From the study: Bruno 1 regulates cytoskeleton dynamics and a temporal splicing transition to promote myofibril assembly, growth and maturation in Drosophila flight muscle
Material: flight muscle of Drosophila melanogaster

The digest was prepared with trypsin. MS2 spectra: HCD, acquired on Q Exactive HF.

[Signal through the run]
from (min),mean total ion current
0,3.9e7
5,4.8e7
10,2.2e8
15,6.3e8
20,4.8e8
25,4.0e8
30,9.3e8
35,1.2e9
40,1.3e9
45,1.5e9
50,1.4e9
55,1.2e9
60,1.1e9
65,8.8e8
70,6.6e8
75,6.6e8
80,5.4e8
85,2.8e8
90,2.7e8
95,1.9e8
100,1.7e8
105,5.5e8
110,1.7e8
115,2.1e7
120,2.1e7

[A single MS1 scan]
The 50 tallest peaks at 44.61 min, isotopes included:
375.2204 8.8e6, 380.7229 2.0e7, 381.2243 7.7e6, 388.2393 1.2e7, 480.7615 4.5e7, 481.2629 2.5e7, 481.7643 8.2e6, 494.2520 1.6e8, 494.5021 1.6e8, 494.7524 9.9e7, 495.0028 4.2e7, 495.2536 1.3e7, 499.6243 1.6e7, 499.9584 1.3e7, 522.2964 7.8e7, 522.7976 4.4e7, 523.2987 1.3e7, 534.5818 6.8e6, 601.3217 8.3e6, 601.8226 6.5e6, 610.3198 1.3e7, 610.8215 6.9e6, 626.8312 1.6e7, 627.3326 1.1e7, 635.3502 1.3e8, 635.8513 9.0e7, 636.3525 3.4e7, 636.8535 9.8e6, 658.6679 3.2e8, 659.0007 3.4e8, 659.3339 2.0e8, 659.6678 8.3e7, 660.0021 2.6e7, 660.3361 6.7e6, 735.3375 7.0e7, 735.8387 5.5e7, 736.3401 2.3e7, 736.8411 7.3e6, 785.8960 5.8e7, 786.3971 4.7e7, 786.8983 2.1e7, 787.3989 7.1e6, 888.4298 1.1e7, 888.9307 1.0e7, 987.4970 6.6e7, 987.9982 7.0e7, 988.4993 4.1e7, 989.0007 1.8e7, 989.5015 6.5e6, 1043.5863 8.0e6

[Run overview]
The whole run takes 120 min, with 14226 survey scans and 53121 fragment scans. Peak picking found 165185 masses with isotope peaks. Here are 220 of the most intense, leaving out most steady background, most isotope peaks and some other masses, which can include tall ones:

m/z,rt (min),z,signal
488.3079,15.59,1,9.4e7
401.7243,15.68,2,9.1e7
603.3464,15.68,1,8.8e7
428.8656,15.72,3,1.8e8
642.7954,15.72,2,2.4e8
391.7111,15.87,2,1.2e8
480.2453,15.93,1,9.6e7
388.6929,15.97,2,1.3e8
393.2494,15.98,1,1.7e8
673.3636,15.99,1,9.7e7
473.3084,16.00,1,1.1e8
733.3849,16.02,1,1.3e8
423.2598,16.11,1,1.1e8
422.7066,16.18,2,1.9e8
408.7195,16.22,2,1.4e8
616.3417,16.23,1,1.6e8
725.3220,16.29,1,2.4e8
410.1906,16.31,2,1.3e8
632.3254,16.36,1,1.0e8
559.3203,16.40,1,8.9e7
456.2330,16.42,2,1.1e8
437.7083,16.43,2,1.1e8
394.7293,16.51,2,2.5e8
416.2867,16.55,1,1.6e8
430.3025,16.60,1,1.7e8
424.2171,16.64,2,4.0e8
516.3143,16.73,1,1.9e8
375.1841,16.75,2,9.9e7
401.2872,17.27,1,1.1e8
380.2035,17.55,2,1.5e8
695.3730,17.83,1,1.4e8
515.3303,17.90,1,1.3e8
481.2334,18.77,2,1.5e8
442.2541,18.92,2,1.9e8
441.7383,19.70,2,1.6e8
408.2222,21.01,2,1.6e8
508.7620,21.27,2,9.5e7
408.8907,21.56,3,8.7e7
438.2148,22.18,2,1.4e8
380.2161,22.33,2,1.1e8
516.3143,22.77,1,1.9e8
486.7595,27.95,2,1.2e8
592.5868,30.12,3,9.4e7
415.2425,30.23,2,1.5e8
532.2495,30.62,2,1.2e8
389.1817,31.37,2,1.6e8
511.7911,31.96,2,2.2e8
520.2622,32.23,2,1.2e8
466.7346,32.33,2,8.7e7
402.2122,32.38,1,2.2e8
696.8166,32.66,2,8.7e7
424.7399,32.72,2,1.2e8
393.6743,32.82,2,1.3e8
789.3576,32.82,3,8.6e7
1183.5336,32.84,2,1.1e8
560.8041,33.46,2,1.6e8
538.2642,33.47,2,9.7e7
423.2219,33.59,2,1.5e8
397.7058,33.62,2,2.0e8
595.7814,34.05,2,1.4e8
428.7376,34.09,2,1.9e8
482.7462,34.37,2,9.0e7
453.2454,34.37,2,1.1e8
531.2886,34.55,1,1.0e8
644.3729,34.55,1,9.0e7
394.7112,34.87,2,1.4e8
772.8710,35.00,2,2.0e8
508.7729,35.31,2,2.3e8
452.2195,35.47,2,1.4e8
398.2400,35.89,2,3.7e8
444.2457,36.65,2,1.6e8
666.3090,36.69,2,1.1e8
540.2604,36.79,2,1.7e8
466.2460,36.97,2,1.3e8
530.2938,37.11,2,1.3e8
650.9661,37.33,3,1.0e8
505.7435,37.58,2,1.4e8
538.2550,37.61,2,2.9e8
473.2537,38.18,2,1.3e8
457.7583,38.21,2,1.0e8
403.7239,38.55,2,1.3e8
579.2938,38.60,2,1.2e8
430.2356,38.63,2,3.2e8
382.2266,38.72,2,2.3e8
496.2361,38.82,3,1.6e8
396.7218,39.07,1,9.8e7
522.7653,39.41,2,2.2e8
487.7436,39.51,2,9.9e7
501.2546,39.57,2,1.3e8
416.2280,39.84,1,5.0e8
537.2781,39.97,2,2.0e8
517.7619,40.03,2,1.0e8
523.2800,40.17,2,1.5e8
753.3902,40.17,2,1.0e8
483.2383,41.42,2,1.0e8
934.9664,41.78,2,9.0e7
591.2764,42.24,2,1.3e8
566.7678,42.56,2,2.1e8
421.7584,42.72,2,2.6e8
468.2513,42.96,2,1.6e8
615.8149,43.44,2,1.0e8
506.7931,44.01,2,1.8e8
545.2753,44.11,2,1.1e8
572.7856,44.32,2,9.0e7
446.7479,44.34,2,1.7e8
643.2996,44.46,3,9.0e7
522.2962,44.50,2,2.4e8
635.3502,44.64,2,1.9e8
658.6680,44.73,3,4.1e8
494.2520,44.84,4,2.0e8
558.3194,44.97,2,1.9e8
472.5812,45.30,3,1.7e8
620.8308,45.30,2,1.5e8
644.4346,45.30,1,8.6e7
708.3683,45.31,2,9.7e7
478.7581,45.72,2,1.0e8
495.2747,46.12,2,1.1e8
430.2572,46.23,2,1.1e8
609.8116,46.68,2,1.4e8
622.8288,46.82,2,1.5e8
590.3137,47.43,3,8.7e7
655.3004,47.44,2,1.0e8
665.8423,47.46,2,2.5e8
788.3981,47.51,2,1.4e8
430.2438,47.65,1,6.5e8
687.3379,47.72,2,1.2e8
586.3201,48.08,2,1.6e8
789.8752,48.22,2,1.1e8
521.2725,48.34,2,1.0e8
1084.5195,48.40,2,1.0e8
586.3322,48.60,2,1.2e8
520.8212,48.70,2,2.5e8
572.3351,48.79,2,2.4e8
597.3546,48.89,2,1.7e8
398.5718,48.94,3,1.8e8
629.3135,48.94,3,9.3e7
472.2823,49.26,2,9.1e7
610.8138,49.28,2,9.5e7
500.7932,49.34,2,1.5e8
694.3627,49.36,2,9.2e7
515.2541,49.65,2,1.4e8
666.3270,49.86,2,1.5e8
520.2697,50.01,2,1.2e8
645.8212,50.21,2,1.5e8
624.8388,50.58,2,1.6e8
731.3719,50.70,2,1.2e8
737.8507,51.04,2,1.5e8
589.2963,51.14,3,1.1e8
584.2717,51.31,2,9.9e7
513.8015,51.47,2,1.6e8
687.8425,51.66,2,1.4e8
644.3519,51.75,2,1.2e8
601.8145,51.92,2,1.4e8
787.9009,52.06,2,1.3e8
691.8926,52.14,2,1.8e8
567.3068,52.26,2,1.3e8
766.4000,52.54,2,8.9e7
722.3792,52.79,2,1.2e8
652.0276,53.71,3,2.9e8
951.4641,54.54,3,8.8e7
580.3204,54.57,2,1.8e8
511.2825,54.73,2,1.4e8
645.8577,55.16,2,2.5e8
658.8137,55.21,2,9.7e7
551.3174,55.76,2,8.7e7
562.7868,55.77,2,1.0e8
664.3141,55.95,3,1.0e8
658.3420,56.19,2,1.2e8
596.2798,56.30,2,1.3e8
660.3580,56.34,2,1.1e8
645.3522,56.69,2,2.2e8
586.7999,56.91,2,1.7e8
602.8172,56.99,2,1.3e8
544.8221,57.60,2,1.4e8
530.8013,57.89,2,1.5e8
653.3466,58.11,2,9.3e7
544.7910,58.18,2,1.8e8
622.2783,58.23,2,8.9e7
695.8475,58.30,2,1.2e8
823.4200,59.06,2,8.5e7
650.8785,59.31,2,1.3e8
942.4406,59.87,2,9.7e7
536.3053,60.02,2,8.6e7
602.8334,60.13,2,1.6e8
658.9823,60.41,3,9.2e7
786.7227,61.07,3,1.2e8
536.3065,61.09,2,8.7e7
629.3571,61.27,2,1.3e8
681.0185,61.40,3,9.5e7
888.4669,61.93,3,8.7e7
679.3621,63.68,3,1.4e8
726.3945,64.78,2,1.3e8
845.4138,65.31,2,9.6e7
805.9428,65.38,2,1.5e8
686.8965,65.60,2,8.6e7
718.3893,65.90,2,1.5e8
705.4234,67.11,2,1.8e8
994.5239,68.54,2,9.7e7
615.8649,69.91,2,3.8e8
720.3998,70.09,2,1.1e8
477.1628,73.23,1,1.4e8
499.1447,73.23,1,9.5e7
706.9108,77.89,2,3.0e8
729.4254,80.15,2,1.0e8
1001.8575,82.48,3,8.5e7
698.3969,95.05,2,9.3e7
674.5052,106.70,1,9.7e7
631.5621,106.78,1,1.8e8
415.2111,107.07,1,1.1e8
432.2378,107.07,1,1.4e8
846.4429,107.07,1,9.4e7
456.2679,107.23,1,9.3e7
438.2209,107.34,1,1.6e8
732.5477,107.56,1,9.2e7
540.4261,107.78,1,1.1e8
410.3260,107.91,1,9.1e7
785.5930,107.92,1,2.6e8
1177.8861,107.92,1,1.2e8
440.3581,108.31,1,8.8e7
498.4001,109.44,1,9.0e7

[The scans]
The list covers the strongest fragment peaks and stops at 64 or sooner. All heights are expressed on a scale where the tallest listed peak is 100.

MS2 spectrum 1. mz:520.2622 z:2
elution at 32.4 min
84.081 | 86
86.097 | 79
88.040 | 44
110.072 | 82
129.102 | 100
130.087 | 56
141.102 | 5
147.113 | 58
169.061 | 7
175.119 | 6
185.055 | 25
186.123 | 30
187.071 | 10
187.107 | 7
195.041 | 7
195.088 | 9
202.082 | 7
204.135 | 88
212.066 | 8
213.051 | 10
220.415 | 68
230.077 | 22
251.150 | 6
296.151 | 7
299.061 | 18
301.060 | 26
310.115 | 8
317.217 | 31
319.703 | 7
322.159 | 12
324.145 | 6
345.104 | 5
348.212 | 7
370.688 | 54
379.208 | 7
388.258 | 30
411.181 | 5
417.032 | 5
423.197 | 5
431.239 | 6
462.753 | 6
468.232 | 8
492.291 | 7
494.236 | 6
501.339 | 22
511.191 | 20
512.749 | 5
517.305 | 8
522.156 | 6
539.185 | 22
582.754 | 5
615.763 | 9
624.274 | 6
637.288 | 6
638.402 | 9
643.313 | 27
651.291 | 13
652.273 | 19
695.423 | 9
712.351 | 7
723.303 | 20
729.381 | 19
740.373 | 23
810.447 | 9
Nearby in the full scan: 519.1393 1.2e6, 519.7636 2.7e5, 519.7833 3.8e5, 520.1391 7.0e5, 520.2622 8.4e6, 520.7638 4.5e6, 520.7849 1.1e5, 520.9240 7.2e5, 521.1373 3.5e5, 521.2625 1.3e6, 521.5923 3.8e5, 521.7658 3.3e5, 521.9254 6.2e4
Identified fragments:
  147.113 y1 +K
  204.135 y2 +G
  317.217 y3 +L
  388.258 y4 +A
  501.339 y5 +L
  638.402 y6 +H
  319.703 y6^2
  695.423 y7 +G
  348.212 y7^2
  810.447 y8 +D
  462.753 y9^2 +N
  230.077 b2 +DN
  345.104 b3 +D
  539.185 b5 +GH
  652.273 b6 +L
  723.303 b7 +A
  129.102 y1-H2O
  130.087 y1-NH3
  186.123 y2-H2O
  187.107 y2-NH3
  212.066 b2-H2O
  213.051 b2-NH3
  522.156 b5-NH3
  88.040 a1
  202.082 a2
  511.191 a5
  624.274 a6
  195.088 int(GH)
  251.150 int(HL)
  310.115 int(DGH)
  379.208 int(GHLA)
  423.197 int(DGHL)
  84.081 imm K-NH3
  86.097 imm L/I
  110.072 imm H
Putative peptide: DNDGHLALGK (confidence 0.99)

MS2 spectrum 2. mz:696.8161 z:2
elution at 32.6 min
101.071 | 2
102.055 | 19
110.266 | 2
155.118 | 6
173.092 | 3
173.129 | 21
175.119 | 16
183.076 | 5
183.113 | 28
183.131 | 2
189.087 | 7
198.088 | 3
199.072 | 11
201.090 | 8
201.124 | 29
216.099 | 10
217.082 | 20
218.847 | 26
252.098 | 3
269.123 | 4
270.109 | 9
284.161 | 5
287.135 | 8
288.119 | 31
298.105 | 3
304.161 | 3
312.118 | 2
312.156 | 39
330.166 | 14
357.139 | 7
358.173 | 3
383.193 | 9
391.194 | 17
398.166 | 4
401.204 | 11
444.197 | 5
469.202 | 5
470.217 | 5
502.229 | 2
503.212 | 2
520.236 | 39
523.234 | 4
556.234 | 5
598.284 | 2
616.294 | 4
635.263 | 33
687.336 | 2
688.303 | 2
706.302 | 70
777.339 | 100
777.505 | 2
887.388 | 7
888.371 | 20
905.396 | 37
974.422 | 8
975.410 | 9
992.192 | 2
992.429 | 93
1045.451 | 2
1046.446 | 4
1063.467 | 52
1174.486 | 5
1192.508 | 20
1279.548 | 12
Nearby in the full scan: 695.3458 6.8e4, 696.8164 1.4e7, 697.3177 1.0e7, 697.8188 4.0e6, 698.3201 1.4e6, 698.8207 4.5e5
Identified fragments:
  175.119 y1 +R
  304.161 y2 +E
  391.194 y3 +S
  520.236 y4 +E
  635.263 y5 +D
  706.302 y6 +A
  777.339 y7 +A
  905.396 y8 +Q
  992.429 y9 +S
  1063.467 y10 +A
  1192.508 y11 +E
  1279.548 y12 +S
  201.124 b2 +LS
  330.166 b3 +E
  401.204 b4 +A
  616.294 b6 +SQ
  687.336 b7 +A
  287.135 y2-NH3
  502.229 y4-H2O
  503.212 y4-NH3
  887.388 y8-H2O
  888.371 y8-NH3
  444.197 y8-H2O^2
  974.422 y9-H2O
  975.410 y9-NH3
  1045.451 y10-H2O
  1046.446 y10-NH3
  523.234 y10-H2O^2
  183.113 b2-H2O
  312.156 b3-H2O
  383.193 b4-H2O
  598.284 b6-H2O
  173.129 a2
  688.303 parent-NH3^2
  189.087 int(SE-CO)
  198.088 int(SQ-H2O)
  199.072 int(SE-H2O)
  216.099 int(SQ)
  217.082 int(SE)
  270.109 int(SEA-H2O)
  288.119 int(SEA)
  358.173 int(ASQA)
  101.071 imm Q
  102.055 imm E
Putative peptide: LSEASQAADESER (confidence 0.99)

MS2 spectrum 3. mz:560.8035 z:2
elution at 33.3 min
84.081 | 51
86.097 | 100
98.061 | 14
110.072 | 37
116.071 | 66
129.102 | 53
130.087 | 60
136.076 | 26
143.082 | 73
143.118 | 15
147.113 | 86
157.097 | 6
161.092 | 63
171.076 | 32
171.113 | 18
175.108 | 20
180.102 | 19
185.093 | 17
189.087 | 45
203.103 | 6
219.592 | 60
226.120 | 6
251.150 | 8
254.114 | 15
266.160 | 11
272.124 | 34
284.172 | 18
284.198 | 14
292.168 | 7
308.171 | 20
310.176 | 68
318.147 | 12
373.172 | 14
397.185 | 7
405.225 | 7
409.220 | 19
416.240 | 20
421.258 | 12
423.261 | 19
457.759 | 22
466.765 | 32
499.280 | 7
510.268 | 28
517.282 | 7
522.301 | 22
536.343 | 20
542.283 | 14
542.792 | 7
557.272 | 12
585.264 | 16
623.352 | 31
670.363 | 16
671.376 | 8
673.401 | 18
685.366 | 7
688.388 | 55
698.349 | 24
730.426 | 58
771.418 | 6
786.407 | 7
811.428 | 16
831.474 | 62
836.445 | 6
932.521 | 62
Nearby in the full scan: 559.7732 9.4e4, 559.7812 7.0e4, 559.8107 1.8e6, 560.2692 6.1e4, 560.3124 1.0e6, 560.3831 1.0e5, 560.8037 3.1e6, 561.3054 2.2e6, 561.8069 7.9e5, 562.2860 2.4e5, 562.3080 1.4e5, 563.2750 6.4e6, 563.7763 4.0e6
Identified fragments:
  147.113 y1 +K
  310.176 y2 +Y
  423.261 y3 +I
  536.343 y4 +L
  673.401 y5 +H
  730.426 y6 +G
  831.474 y7 +T
  416.240 y7^2
  932.521 y8 +T
  466.765 y8^2
  517.282 y9^2 +T
  189.087 b2 +ST
  585.264 b6
  698.349 b7 +L
  811.428 b8 +I
  129.102 y1-H2O
  130.087 y1-NH3
  292.168 y2-H2O
  457.759 y8-H2O^2
  171.076 b2-H2O
  272.124 b3-H2O
  373.172 b4-H2O
  161.092 a2
  557.272 a6
  175.108 int(TT-CO)
  185.093 int(TT-H2O)
  203.103 int(TT)
  251.150 int(HL)
  308.171 int(GHL)
  397.185 int(TTGH)
  409.220 int(TGHL)
  421.258 int(GHLI)
  84.081 imm K-NH3
  86.097 imm L/I
  110.072 imm H
  136.076 imm Y
Putative peptide: STTTGHLIYK (confidence 0.99)

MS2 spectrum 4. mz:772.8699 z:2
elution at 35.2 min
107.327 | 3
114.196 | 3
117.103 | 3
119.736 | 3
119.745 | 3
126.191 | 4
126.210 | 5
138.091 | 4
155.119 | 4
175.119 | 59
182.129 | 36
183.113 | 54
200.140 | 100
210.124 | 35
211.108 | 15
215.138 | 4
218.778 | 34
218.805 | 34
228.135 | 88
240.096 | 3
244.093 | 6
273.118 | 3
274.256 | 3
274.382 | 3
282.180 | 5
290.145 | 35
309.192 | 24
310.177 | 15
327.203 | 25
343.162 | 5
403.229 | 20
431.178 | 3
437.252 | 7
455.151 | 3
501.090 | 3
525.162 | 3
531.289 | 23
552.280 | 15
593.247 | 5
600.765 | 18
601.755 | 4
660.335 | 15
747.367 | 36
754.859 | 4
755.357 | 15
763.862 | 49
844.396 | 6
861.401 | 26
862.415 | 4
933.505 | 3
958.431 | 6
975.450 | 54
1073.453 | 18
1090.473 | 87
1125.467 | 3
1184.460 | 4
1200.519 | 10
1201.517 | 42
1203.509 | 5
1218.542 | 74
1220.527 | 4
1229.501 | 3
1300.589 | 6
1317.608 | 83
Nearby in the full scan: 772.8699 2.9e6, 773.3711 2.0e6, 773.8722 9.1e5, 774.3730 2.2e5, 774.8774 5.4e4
Identified fragments:
  175.119 y1 +R
  290.145 y2 +D
  403.229 y3 +I
  531.289 y4 +Q
  660.335 y5 +E
  747.367 y6 +S
  861.401 y7 +N
  975.450 y8 +N
  1090.473 y9 +D
  1218.542 y10 +Q
  1317.608 y11 +V
  228.135 b2 +QV
  327.203 b3 +V
  273.118 y2-NH3
  844.396 y7-NH3
  958.431 y8-NH3
  1073.453 y9-NH3
  1200.519 y10-H2O
  1201.517 y10-NH3
  600.765 y10-H2O^2
  1300.589 y11-NH3
  210.124 b2-H2O
  211.108 b2-NH3
  309.192 b3-H2O
  310.177 b3-NH3
  437.252 b4-H2O
  552.280 b5-H2O
  1125.467 b10-NH3
  200.140 a2
  763.862 parent-H2O^2
  244.093 int(QD)
  343.162 int(VQD)
Putative peptide: QVVQDNNSEQIDR (confidence 0.75)

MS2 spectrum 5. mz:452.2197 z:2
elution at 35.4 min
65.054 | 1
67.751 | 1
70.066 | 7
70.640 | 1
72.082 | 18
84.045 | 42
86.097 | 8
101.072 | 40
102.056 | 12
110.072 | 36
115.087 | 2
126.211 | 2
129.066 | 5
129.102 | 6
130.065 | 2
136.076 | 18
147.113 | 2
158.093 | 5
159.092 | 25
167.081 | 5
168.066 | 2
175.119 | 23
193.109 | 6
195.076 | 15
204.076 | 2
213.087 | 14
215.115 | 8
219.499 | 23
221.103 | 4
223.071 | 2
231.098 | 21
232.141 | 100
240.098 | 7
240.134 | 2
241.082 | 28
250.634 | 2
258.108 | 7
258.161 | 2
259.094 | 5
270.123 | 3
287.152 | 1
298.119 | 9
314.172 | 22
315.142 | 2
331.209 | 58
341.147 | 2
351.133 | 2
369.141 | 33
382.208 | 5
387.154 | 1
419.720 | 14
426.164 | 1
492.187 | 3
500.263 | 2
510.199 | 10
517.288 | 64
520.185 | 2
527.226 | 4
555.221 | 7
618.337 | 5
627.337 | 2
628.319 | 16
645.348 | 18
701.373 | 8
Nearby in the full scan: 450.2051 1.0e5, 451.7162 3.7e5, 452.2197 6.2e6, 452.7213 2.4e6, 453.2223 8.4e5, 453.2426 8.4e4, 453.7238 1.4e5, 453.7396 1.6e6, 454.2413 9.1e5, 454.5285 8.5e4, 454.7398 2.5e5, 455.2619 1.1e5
Identified fragments:
  175.119 y1 +R
  232.141 y2 +G
  331.209 y3 +V
  517.288 y4 +W
  645.348 y5 +Q
  259.094 b2 +EE
  387.154 b3 +Q
  158.093 y1-NH3
  215.115 y2-NH3
  500.263 y4-NH3
  250.634 y4-NH3^2
  628.319 y5-NH3
  241.082 b2-H2O
  369.141 b3-H2O
  555.221 b4-H2O
  102.056 a1
  231.098 a2
  240.098 int(EQ-H2O)
  258.108 int(EQ)
  72.082 imm V
  84.045 imm E-H2O
  101.072 imm Q
  159.092 imm W
Putative peptide: EEQWVGR (confidence 0.99)

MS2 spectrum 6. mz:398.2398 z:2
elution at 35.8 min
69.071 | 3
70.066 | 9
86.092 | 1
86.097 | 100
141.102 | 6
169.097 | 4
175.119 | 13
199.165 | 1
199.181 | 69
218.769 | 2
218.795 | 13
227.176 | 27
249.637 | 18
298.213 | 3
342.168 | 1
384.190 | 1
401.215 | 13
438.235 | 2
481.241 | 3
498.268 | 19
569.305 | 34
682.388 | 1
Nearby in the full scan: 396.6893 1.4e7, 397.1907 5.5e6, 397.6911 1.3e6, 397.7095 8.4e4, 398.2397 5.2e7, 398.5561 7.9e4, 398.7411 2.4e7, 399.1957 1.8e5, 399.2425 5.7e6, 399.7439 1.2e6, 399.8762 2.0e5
Identified fragments:
  175.119 y1 +R
  401.215 y3 +PE
  498.268 y4 +P
  249.637 y4^2
  569.305 y5 +A
  682.388 y6 +I
  227.176 b2 +II
  298.213 b3 +A
  384.190 y3-NH3
  481.241 y4-NH3
  199.181 a2
  141.102 int(AP-CO)
  169.097 int(AP)
  70.066 imm P
  86.097 imm L/I
Putative peptide: IIAPPER (confidence 0.99)

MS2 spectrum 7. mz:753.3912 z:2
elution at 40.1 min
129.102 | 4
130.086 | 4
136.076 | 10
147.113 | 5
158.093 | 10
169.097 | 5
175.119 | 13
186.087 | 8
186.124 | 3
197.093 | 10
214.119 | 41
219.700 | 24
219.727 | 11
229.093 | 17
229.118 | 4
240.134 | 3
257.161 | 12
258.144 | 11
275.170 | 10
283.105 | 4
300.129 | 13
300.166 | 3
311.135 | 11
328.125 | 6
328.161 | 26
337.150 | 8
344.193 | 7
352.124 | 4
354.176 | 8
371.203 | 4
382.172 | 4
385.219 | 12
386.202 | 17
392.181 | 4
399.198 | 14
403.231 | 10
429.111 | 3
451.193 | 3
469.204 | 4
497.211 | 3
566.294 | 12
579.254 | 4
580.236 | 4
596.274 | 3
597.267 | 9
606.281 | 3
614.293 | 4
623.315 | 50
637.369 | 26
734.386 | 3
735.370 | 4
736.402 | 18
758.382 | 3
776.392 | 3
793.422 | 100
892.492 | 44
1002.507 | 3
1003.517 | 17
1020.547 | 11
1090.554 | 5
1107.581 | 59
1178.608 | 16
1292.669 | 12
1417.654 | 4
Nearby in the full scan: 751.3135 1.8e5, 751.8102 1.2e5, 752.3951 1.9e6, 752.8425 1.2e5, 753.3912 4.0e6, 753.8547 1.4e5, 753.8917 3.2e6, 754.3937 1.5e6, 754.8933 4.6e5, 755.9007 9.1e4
Identified fragments:
  147.113 y1 +K
  275.170 y2 +Q
  403.231 y3 +Q
  566.294 y4 +Y
  623.315 y5 +G
  736.402 y6 +L
  793.422 y7 +G
  892.492 y8 +V
  1020.547 y9 +Q
  1107.581 y10 +S
  1178.608 y11 +A
  1292.669 y12 +N
  214.119 b2 +VN
  328.161 b3 +N
  399.198 b4 +A
  614.293 b6 +SQ
  129.102 y1-H2O
  130.086 y1-NH3
  257.161 y2-H2O
  258.144 y2-NH3
  385.219 y3-H2O
  386.202 y3-NH3
  776.392 y7-NH3
  1003.517 y9-NH3
  1090.554 y10-NH3
  197.093 b2-NH3
  311.135 b3-NH3
  382.172 b4-NH3
  469.204 b5-NH3
  596.274 b6-H2O
  597.267 b6-NH3
  186.124 a2
  300.166 a3
  371.203 a4
  158.093 int(NA-CO)
  186.087 int(NA)
  229.093 int(NN)
  300.129 int(NNA)
  136.076 imm Y
Putative peptide: VNNASQVGLGYQQK (confidence 0.99)

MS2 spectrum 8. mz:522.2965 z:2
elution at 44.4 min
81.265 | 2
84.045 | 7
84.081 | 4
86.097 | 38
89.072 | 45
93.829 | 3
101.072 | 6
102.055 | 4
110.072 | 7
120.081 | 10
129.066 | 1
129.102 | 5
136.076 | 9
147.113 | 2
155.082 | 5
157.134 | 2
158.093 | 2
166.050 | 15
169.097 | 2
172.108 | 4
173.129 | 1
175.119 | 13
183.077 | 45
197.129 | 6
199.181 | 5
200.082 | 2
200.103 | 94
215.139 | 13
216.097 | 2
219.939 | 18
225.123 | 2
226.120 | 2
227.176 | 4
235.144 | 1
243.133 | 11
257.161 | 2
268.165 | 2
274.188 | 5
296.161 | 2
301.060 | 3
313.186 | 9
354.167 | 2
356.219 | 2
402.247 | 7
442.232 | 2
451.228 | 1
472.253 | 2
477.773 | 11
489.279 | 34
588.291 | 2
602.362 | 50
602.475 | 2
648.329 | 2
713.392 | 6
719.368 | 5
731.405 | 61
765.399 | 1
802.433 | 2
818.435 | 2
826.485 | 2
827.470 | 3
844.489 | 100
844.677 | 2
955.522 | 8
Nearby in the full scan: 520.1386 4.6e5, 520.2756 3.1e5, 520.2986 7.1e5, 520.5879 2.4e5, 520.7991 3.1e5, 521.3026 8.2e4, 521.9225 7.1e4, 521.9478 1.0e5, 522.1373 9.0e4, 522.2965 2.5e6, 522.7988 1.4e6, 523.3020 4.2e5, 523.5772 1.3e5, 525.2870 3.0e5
Identified fragments:
  175.119 y1 +R
  274.188 y2 +V
  402.247 y3 +Q
  489.279 y4 +S
  602.362 y5 +L
  731.405 y6 +E
  844.489 y7 +L
  200.103 b2 +AQ
  313.186 b3 +L
  442.232 b4 +E
  158.093 y1-NH3
  257.161 y2-NH3
  472.253 y4-NH3
  713.392 y6-H2O
  826.485 y7-H2O
  827.470 y7-NH3
  955.522 y8-NH3
  477.773 y8-H2O^2
  183.077 b2-NH3
  296.161 b3-NH3
  172.108 a2
  215.139 int(LE-CO)
  216.097 int(SQ)
  225.123 int(LE-H2O)
  243.133 int(LE)
  356.219 int(LEL)
  84.045 imm E-H2O
  86.097 imm L/I
  101.072 imm Q
  102.055 imm E
Putative peptide: AQLELSQVR (confidence 0.99)

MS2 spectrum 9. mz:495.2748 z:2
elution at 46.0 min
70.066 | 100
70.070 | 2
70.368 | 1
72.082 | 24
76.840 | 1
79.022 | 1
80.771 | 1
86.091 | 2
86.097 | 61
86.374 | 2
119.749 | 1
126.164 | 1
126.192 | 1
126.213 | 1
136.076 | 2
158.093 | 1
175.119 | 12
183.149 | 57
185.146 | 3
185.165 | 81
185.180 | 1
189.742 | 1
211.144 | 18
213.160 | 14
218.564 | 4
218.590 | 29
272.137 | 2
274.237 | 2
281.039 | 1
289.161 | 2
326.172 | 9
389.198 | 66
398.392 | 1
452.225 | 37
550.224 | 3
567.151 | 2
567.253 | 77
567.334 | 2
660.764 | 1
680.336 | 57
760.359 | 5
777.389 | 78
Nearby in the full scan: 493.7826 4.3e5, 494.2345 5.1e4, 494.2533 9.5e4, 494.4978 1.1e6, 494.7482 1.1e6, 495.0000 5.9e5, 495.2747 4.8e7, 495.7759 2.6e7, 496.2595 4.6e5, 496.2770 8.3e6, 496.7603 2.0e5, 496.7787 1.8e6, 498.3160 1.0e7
Identified fragments:
  175.119 y1 +R
  289.161 y2 +N
  452.225 y3 +Y
  567.253 y4 +D
  680.336 y5 +L
  777.389 y6 +P
  389.198 y6^2
  213.160 b2 +VI
  158.093 y1-NH3
  272.137 y2-NH3
  550.224 y4-NH3
  760.359 y6-NH3
  185.165 a2
  183.149 int(IP-CO)
  211.144 int(IP)
  326.172 int(PLD)
  70.066 imm P
  72.082 imm V
  86.097 imm L/I
  136.076 imm Y
Putative peptide: VIPLDYNR (confidence 0.99)

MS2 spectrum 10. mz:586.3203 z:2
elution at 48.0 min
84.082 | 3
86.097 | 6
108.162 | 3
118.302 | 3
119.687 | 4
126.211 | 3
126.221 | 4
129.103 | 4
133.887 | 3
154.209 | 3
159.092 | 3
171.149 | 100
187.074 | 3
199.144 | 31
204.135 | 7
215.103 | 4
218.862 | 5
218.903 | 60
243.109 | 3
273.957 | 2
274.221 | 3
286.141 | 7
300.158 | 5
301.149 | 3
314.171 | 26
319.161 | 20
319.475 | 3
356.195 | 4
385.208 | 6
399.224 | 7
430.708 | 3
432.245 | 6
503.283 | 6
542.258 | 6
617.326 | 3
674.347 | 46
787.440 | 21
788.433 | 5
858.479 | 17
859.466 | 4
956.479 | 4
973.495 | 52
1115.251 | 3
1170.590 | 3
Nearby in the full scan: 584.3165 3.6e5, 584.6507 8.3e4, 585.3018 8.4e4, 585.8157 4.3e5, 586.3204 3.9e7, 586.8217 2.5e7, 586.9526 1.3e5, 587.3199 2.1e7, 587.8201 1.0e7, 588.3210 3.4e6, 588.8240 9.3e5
Identified fragments:
  204.135 y2 +GK
  319.161 y3 +D
  432.245 y4 +I
  503.283 y5 +A
  617.326 y6 +N
  674.347 y7 +G
  973.495 y10 +DAL
  199.144 b2 +VV
  314.171 b3 +D
  385.208 b4 +A
  129.103 y1-H2O
  301.149 y3-H2O
  300.158 y6-H2O^2
  171.149 a2
  187.074 int(DA)
  215.103 int(VD)
  243.109 int(GNA)
  286.141 int(VDA)
  356.195 int(ALGN)
  399.224 int(VDAL)
  84.082 imm K-NH3
  86.097 imm L/I
Putative peptide: VVDALGNAIDGK (confidence 0.99)

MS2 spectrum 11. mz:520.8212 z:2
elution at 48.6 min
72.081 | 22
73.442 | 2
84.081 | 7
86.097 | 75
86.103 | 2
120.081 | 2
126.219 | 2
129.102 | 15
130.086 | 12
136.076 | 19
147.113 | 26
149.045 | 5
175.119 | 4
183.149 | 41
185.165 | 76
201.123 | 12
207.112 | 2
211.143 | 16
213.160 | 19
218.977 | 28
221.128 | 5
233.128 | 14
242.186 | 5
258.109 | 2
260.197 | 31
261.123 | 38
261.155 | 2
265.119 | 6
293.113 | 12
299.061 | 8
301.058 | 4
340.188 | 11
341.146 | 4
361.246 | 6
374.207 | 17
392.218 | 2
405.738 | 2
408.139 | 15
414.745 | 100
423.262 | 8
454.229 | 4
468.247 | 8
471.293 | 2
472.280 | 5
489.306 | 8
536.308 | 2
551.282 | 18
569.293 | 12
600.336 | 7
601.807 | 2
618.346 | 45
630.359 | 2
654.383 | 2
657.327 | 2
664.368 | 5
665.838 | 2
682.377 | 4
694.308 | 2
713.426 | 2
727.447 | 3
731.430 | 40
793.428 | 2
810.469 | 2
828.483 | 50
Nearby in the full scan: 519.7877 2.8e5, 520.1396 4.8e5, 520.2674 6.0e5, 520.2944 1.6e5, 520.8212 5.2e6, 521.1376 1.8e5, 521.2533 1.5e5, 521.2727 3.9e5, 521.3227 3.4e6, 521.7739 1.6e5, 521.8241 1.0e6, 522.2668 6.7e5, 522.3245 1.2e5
Identified fragments:
  147.113 y1 +K
  260.197 y2 +I
  361.246 y3 +T
  489.306 y4 +Q
  618.346 y5 +E
  731.430 y6 +L
  828.483 y7 +P
  414.745 y7^2
  213.160 b2 +LV
  129.102 y1-H2O
  130.086 y1-NH3
  242.186 y2-H2O
  471.293 y4-H2O
  472.280 y4-NH3
  600.336 y5-H2O
  713.426 y6-H2O
  810.469 y7-H2O
  405.738 y7-H2O^2
  185.165 a2
  183.149 int(PL-CO)
  211.143 int(PL)
  258.109 int(EQ)
  340.188 int(PLE)
  468.247 int(PLEQ)
  569.293 int(PLEQT)
  682.377 int(PLEQTI)
  72.081 imm V
  84.081 imm K-NH3
  86.097 imm L/I
Putative peptide: LVPLEQTIK (confidence 0.99)

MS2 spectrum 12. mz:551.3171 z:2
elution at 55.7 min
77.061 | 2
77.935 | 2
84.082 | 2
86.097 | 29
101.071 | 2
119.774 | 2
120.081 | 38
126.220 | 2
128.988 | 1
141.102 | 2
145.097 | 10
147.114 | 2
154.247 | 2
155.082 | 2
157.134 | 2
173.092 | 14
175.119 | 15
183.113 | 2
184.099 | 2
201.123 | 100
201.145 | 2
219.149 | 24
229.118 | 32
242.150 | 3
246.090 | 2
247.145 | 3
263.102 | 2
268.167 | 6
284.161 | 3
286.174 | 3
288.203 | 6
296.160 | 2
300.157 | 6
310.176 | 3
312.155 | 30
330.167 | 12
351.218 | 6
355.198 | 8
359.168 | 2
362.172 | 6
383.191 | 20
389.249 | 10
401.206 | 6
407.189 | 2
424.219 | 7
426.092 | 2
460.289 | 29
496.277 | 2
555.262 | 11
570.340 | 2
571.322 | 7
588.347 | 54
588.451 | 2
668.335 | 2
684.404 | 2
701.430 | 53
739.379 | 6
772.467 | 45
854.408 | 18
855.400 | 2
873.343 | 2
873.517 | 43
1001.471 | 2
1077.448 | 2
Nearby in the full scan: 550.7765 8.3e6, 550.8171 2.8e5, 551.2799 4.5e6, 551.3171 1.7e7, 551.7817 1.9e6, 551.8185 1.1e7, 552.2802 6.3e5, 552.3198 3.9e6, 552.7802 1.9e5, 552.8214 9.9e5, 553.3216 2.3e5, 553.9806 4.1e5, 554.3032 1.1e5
Identified fragments:
  175.119 y1 +R
  288.203 y2 +I
  389.249 y3 +T
  460.289 y4 +A
  588.347 y5 +Q
  701.430 y6 +L
  351.218 y6^2
  772.467 y7 +A
  873.517 y8 +T
  229.118 b2 +DL
  330.167 b3 +T
  401.206 b4 +A
  570.340 y5-H2O
  571.322 y5-NH3
  684.404 y6-NH3
  312.155 b3-H2O
  383.191 b4-H2O
  496.277 b5-H2O
  201.123 a2
  145.097 int(TA-CO)
  155.082 int(TA-H2O)
  173.092 int(TA)
  242.150 int(LQ)
  268.167 int(LTA-H2O)
  286.174 int(LTA)
  86.097 imm L/I
  101.071 imm Q
Putative peptide: DLTALQATIR (confidence 0.99)
Probably co-isolated: VFDAIMNYK [z=2] - y1 147.114, b2 247.145, y2 310.176, b3 362.172, y3 424.219, y4 555.262, y6 739.379, y7 854.408, y8 1001.471

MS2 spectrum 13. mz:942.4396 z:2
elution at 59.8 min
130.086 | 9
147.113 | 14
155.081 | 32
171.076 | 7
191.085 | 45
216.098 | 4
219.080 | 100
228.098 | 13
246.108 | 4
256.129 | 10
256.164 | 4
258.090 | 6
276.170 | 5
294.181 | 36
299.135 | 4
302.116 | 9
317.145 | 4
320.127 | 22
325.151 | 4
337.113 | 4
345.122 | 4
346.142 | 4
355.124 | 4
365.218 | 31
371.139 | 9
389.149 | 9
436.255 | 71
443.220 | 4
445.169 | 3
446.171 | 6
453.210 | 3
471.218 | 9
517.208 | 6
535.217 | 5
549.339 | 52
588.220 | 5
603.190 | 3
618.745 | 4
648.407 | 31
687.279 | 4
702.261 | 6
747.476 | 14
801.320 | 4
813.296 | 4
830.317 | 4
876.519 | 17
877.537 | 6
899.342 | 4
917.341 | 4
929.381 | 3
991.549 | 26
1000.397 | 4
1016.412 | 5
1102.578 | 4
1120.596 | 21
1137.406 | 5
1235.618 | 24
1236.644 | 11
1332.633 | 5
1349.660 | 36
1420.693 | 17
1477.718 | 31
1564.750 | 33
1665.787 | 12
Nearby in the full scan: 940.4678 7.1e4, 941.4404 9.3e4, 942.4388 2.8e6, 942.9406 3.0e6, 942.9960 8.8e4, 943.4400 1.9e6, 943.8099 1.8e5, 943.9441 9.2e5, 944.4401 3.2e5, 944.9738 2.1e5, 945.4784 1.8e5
Identified fragments:
  147.113 y1 +K
  294.181 y2 +F
  365.218 y3 +A
  436.255 y4 +A
  549.339 y5 +I
  648.407 y6 +V
  747.476 y7 +V
  876.519 y8 +E
  991.549 y9 +D
  1120.596 y10 +E
  1235.618 y11 +D
  1349.660 y12 +N
  1420.693 y13 +A
  1477.718 y14 +G
  1564.750 y15 +S
  1665.787 y16 +T
  219.080 b2 +M(+15.99)A
  320.127 b3 +T
  535.217 b6 +SGA
  1137.406 b11
  130.086 y1-NH3
  276.170 y2-H2O
  1102.578 y10-H2O
  1332.633 y12-NH3
  155.081 b2-CH4SO
  256.129 b3-CH4SO
  302.116 b3-H2O
  389.149 b4-H2O
  446.171 b5-H2O
  471.218 b6-CH4SO
  517.208 b6-H2O
  191.085 a2
  216.098 int(SGA)
  228.098 int(TSG-H2O)
  246.108 int(TSG)
  256.164 int(IAA)
  317.145 int(ATSG)
Putative peptide: M(+15.99)ATSGANDEDEVVIAAFK (confidence 0.99)

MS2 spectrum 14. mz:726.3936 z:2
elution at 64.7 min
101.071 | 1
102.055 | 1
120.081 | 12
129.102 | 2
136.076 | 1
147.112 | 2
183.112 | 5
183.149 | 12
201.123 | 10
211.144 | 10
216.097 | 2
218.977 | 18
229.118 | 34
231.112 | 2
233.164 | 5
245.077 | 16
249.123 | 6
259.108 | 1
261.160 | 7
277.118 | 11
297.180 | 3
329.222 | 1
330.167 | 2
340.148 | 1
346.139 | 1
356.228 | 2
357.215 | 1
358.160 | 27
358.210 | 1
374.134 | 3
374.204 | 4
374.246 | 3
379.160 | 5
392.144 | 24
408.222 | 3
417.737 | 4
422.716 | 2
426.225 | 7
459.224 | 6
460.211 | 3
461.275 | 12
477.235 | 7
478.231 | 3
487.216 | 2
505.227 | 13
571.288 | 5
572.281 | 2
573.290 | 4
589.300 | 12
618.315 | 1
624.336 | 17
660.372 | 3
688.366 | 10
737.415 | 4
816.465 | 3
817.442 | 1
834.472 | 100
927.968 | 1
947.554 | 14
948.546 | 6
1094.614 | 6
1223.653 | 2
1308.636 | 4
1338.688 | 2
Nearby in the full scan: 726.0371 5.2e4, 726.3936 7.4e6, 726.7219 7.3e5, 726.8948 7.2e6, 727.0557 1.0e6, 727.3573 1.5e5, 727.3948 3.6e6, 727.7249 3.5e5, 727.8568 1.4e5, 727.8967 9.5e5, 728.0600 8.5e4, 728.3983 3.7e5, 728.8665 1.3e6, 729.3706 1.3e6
Identified fragments:
  147.112 y1 +K
  374.246 y3 +QV
  461.275 y4 +S
  624.336 y5 +Y
  737.415 y6 +I
  834.472 y7 +P
  417.737 y7^2
  947.554 y8 +L
  1094.614 y9 +F
  1223.653 y10 +E
  1338.688 y11 +D
  229.118 b2 +LD
  358.160 b3 +E
  505.227 b4 +F
  618.315 b5 +L
  129.102 y1-H2O
  356.228 y3-H2O
  357.215 y3-NH3
  816.465 y7-H2O
  817.442 y7-NH3
  340.148 b3-H2O
  487.216 b4-H2O
  201.123 a2
  330.167 a3
  477.235 a4
  183.149 int(LP-CO)
  211.144 int(LP)
  216.097 int(SQ)
  233.164 int(FL-CO)
  245.077 int(DE)
  249.123 int(EF-CO)
  259.108 int(EF-H2O)
  261.160 int(FL)
  277.118 int(EF)
  358.210 int(FLP)
  374.134 int(DEF-H2O)
  374.204 int(PIY)
  379.160 int(YSQ)
  392.144 int(DEF)
  478.231 int(YSQV)
  589.300 int(PIYSQ)
  688.366 int(PIYSQV)
  101.071 imm Q
  102.055 imm E
  120.081 imm F
  136.076 imm Y
Putative peptide: LDEFLPIYSQVK (confidence 0.99)

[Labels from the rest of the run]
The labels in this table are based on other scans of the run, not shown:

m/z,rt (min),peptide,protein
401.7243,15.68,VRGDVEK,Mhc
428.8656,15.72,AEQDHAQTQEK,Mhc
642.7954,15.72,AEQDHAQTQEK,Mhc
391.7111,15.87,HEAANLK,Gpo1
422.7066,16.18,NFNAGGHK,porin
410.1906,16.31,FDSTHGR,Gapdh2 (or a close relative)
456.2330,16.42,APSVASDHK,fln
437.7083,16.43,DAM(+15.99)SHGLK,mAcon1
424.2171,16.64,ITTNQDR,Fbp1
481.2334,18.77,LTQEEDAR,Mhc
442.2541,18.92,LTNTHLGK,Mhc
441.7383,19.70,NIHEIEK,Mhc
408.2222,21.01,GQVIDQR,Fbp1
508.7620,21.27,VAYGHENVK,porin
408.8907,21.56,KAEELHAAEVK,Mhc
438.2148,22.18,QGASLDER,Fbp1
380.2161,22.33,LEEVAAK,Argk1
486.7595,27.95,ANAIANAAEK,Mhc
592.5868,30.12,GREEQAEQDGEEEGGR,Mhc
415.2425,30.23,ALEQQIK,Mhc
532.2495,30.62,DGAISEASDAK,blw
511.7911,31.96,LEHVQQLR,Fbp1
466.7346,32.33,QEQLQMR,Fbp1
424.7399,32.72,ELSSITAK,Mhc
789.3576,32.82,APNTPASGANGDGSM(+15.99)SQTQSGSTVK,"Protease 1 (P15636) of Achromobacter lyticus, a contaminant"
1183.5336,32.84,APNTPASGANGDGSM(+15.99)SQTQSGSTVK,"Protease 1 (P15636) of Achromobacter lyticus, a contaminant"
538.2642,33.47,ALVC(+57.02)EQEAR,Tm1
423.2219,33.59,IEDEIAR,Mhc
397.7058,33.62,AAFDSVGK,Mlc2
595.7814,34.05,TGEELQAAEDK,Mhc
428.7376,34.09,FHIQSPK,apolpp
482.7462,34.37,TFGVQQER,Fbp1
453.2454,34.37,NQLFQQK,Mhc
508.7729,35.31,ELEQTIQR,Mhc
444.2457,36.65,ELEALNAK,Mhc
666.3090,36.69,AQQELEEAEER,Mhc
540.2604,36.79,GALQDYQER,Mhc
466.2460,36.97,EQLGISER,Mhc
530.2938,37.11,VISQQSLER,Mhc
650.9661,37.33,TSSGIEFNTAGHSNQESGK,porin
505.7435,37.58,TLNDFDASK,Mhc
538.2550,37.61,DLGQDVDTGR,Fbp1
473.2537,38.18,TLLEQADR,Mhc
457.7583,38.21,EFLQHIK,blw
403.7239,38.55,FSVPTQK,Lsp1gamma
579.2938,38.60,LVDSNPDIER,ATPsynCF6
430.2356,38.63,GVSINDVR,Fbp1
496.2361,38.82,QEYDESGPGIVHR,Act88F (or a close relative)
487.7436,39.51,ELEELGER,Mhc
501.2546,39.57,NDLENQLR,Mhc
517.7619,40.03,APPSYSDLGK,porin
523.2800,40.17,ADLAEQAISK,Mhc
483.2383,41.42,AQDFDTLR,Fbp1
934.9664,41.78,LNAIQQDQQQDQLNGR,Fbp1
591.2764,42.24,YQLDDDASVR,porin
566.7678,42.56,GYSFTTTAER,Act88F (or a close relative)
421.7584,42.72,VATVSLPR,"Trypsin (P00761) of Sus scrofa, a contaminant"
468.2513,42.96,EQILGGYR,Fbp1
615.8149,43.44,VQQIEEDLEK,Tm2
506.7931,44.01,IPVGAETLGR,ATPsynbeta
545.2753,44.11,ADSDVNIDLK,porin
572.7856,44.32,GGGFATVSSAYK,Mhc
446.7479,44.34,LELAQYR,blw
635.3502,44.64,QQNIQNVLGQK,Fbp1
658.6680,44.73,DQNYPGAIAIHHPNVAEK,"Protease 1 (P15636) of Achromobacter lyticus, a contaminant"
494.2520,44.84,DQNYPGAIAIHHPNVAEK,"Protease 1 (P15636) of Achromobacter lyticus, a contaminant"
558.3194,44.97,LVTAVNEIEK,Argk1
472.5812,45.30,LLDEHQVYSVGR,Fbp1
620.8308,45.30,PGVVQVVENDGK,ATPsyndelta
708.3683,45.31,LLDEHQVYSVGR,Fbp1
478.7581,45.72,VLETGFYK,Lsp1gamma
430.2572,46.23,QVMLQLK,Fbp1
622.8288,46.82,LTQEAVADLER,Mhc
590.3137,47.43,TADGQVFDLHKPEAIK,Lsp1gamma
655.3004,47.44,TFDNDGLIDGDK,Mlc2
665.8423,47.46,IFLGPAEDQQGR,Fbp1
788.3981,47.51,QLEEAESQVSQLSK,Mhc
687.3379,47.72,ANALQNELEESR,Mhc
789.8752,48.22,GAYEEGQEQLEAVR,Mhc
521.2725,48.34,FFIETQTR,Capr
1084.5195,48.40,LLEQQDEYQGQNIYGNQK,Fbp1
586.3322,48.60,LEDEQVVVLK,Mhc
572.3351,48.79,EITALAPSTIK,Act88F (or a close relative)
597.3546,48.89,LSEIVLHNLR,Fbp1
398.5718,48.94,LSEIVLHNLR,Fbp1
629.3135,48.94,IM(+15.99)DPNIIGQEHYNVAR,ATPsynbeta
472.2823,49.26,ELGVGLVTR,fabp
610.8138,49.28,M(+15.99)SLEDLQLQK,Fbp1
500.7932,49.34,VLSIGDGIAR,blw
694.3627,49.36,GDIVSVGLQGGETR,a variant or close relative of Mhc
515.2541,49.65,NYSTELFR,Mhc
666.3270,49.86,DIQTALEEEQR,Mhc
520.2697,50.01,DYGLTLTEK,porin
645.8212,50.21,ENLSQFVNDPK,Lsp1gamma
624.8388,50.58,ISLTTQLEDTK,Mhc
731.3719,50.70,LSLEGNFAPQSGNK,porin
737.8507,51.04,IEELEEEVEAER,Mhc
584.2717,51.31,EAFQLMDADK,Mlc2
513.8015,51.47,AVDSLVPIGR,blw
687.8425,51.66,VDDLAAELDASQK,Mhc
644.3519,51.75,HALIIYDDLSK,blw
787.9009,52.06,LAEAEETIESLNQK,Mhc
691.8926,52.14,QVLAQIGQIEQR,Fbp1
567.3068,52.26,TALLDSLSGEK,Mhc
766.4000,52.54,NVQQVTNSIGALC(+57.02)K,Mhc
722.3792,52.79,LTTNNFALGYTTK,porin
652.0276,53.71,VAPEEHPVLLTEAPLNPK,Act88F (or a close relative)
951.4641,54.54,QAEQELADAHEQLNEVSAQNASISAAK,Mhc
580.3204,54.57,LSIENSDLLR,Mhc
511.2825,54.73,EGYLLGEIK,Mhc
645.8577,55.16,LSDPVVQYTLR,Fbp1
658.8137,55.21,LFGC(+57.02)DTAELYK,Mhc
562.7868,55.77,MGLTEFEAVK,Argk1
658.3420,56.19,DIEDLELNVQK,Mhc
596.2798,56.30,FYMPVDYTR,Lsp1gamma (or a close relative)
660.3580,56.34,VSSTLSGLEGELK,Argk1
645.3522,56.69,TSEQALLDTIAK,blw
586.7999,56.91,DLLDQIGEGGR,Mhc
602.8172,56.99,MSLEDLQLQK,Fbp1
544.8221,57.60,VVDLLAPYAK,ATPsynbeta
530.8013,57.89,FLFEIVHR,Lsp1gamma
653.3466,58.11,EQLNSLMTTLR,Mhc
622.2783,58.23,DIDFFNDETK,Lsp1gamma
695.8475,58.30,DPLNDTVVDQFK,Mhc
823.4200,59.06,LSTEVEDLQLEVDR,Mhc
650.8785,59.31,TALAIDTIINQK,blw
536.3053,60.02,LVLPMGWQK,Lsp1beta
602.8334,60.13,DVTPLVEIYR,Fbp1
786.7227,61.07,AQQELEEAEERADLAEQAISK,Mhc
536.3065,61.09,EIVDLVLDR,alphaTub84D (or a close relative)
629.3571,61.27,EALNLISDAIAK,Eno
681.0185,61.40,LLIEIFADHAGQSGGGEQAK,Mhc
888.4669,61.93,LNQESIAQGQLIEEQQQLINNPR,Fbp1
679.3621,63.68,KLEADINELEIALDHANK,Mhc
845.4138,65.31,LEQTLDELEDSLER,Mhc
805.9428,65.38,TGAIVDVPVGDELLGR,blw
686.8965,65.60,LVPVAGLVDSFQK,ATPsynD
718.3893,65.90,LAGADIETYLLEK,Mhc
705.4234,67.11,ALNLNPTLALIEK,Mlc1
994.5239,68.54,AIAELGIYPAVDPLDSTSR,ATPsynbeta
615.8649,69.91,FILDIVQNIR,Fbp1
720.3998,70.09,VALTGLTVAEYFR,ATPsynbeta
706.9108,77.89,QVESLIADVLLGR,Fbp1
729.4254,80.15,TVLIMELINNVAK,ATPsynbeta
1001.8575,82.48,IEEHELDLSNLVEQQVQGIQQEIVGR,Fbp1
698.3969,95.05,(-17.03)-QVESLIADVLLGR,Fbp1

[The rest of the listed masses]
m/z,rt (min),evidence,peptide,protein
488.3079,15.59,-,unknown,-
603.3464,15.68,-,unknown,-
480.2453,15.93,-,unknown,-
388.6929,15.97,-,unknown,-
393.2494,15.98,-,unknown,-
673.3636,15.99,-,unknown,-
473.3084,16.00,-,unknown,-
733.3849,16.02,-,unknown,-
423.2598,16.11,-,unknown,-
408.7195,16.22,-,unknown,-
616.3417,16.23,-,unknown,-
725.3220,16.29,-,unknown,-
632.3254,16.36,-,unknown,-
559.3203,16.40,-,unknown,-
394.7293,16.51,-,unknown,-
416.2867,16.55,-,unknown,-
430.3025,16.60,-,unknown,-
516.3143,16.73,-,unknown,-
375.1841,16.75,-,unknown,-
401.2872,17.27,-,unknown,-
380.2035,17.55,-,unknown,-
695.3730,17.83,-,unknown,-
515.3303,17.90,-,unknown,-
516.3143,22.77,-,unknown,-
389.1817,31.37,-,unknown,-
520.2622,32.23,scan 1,DNDGHLALGK,GstS1
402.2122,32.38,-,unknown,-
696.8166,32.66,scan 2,LSEASQAADESER,Tm1
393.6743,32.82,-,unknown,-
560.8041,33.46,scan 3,STTTGHLIYK,eEF1alpha1 (or a close relative)
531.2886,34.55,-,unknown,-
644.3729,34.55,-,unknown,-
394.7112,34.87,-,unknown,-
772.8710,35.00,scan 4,QVVQDNNSEQIDR (uncertain),-
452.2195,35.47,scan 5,EEQWVGR,Fbp1
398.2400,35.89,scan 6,IIAPPER,Act88F (or a close relative)
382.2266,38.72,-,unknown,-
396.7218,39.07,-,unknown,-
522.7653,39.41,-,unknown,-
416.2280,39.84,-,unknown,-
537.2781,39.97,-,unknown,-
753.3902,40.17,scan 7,VNNASQVGLGYQQK,porin
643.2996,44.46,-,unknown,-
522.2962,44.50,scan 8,AQLELSQVR,Mhc
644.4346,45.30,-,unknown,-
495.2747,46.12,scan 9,VIPLDYNR,Lsp1gamma
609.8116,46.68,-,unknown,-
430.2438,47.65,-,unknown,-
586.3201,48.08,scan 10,VVDALGNAIDGK,blw
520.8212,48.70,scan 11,LVPLEQTIK,ATPsynbeta
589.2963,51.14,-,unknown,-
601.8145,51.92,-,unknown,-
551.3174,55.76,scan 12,DLTALQATIR,ATPsynO
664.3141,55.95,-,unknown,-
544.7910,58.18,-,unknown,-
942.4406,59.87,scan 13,M(+15.99)ATSGANDEDEVVIAAFK,Mlc2
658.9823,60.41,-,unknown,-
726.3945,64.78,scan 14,LDEFLPIYSQVK,Mlc1
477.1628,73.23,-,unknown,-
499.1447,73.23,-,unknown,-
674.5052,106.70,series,"probably an ethoxylated polymer, one of a series 44.026 Da apart in neutral mass",-
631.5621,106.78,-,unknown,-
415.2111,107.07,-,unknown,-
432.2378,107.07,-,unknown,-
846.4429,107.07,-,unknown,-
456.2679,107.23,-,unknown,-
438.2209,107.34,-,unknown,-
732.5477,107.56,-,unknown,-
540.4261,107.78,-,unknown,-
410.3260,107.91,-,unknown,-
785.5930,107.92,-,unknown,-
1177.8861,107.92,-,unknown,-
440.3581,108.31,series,"probably an ethoxylated polymer, one of a series 44.026 Da apart in neutral mass",-
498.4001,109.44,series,"probably an ethoxylated polymer, one of a series 44.026 Da apart in neutral mass",-

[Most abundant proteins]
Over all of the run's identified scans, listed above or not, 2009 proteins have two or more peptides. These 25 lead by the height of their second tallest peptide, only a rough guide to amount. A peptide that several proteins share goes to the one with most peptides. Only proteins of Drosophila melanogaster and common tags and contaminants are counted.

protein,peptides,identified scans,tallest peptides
"Fat-body protein 1 (Fbp1, Q04691)",104,421,4.0e8 3.8e8 3.2e8
"Actin, indirect flight muscle (Act88F, P83967)",49,252,3.7e8 3.1e8 2.9e8
"Myosin heavy chain, muscle (Mhc, P05661)",278,736,2.4e8 2.4e8 2.3e8
"ATP synthase subunit beta, mitochondrial (ATPsynbeta, Q05825)",46,234,2.5e8 1.8e8 1.5e8
"ATP synthase subunit alpha, mitochondrial (blw, P35381)",45,132,2.2e8 1.7e8 1.6e8
"Larval serum protein 1 gamma chain (Lsp1gamma, P11997)",62,164,1.5e8 1.5e8 1.3e8
"Voltage-dependent anion-selective channel (porin, Q94920)",31,155,1.9e8 1.3e8 1.2e8
"Myosin light chain alkali (Mlc1, P06742)",10,29,1.8e8 1.3e8 4.8e7
"Arginine kinase 1 (Argk1, P48610)",37,91,1.9e8 1.1e8 1.1e8
"Protease 1 (P15636, Achromobacter lyticus), a common contaminant",22,68,4.1e8 1.1e8 6.6e7
"Myosin regulatory light chain 2 (Mlc2, P18432)",19,69,2.0e8 1.0e8 9.9e7
"Elongation factor 1-alpha 1 (eEF1alpha1, P08736)",32,70,1.6e8 8.9e7 6.6e7
"Tropomyosin-1, isoforms 33/34 (Tm1, P49455)",42,71,9.7e7 8.7e7 6.8e7
"Tubulin alpha-3 chain (alphaTub84D, P06605) (or a close relative)",27,68,1.0e8 8.7e7 5.8e7
"Glutathione S-transferase S1 (GstS1, P41043)",17,48,1.2e8 7.9e7 6.8e7
"Larval serum protein 1 beta chain (Lsp1beta, P11996)",48,168,8.6e7 7.8e7 7.8e7
"Enolase (Eno, P15007)",28,111,1.3e8 7.8e7 6.1e7
"Tropomyosin-2 (Tm2, P09491)",29,58,1.0e8 7.7e7 7.3e7
"ATP synthase F(1) complex subunit delta, mitochondrial (ATPsyndelta, Q9W2X6)",12,38,1.5e8 7.6e7 7.0e7
"Heat shock 70 kDa protein cognate 4 (Hsc70-4, P11147)",34,70,8.1e7 7.5e7 4.9e7
"GEO11286p1 (CG7072, Q5U126)",21,60,8.4e7 7.4e7 6.6e7
"Isoform BABDB of Myosin heavy chain, muscle (Mhc, P05661-3) (or a close relative)",9,13,8.1e7 7.4e7 1.6e7
"Mitochondrial-processing peptidase subunit beta (UQCR-C1, Q9VFF0)",33,65,7.6e7 7.3e7 6.1e7
"ATP synthase subunit O, mitochondrial (ATPsynO, Q24439)",19,45,8.7e7 7.3e7 4.9e7
"Cyclope, isoform A (cype, Q9VMS1)",8,14,7.5e7 6.9e7 6.1e7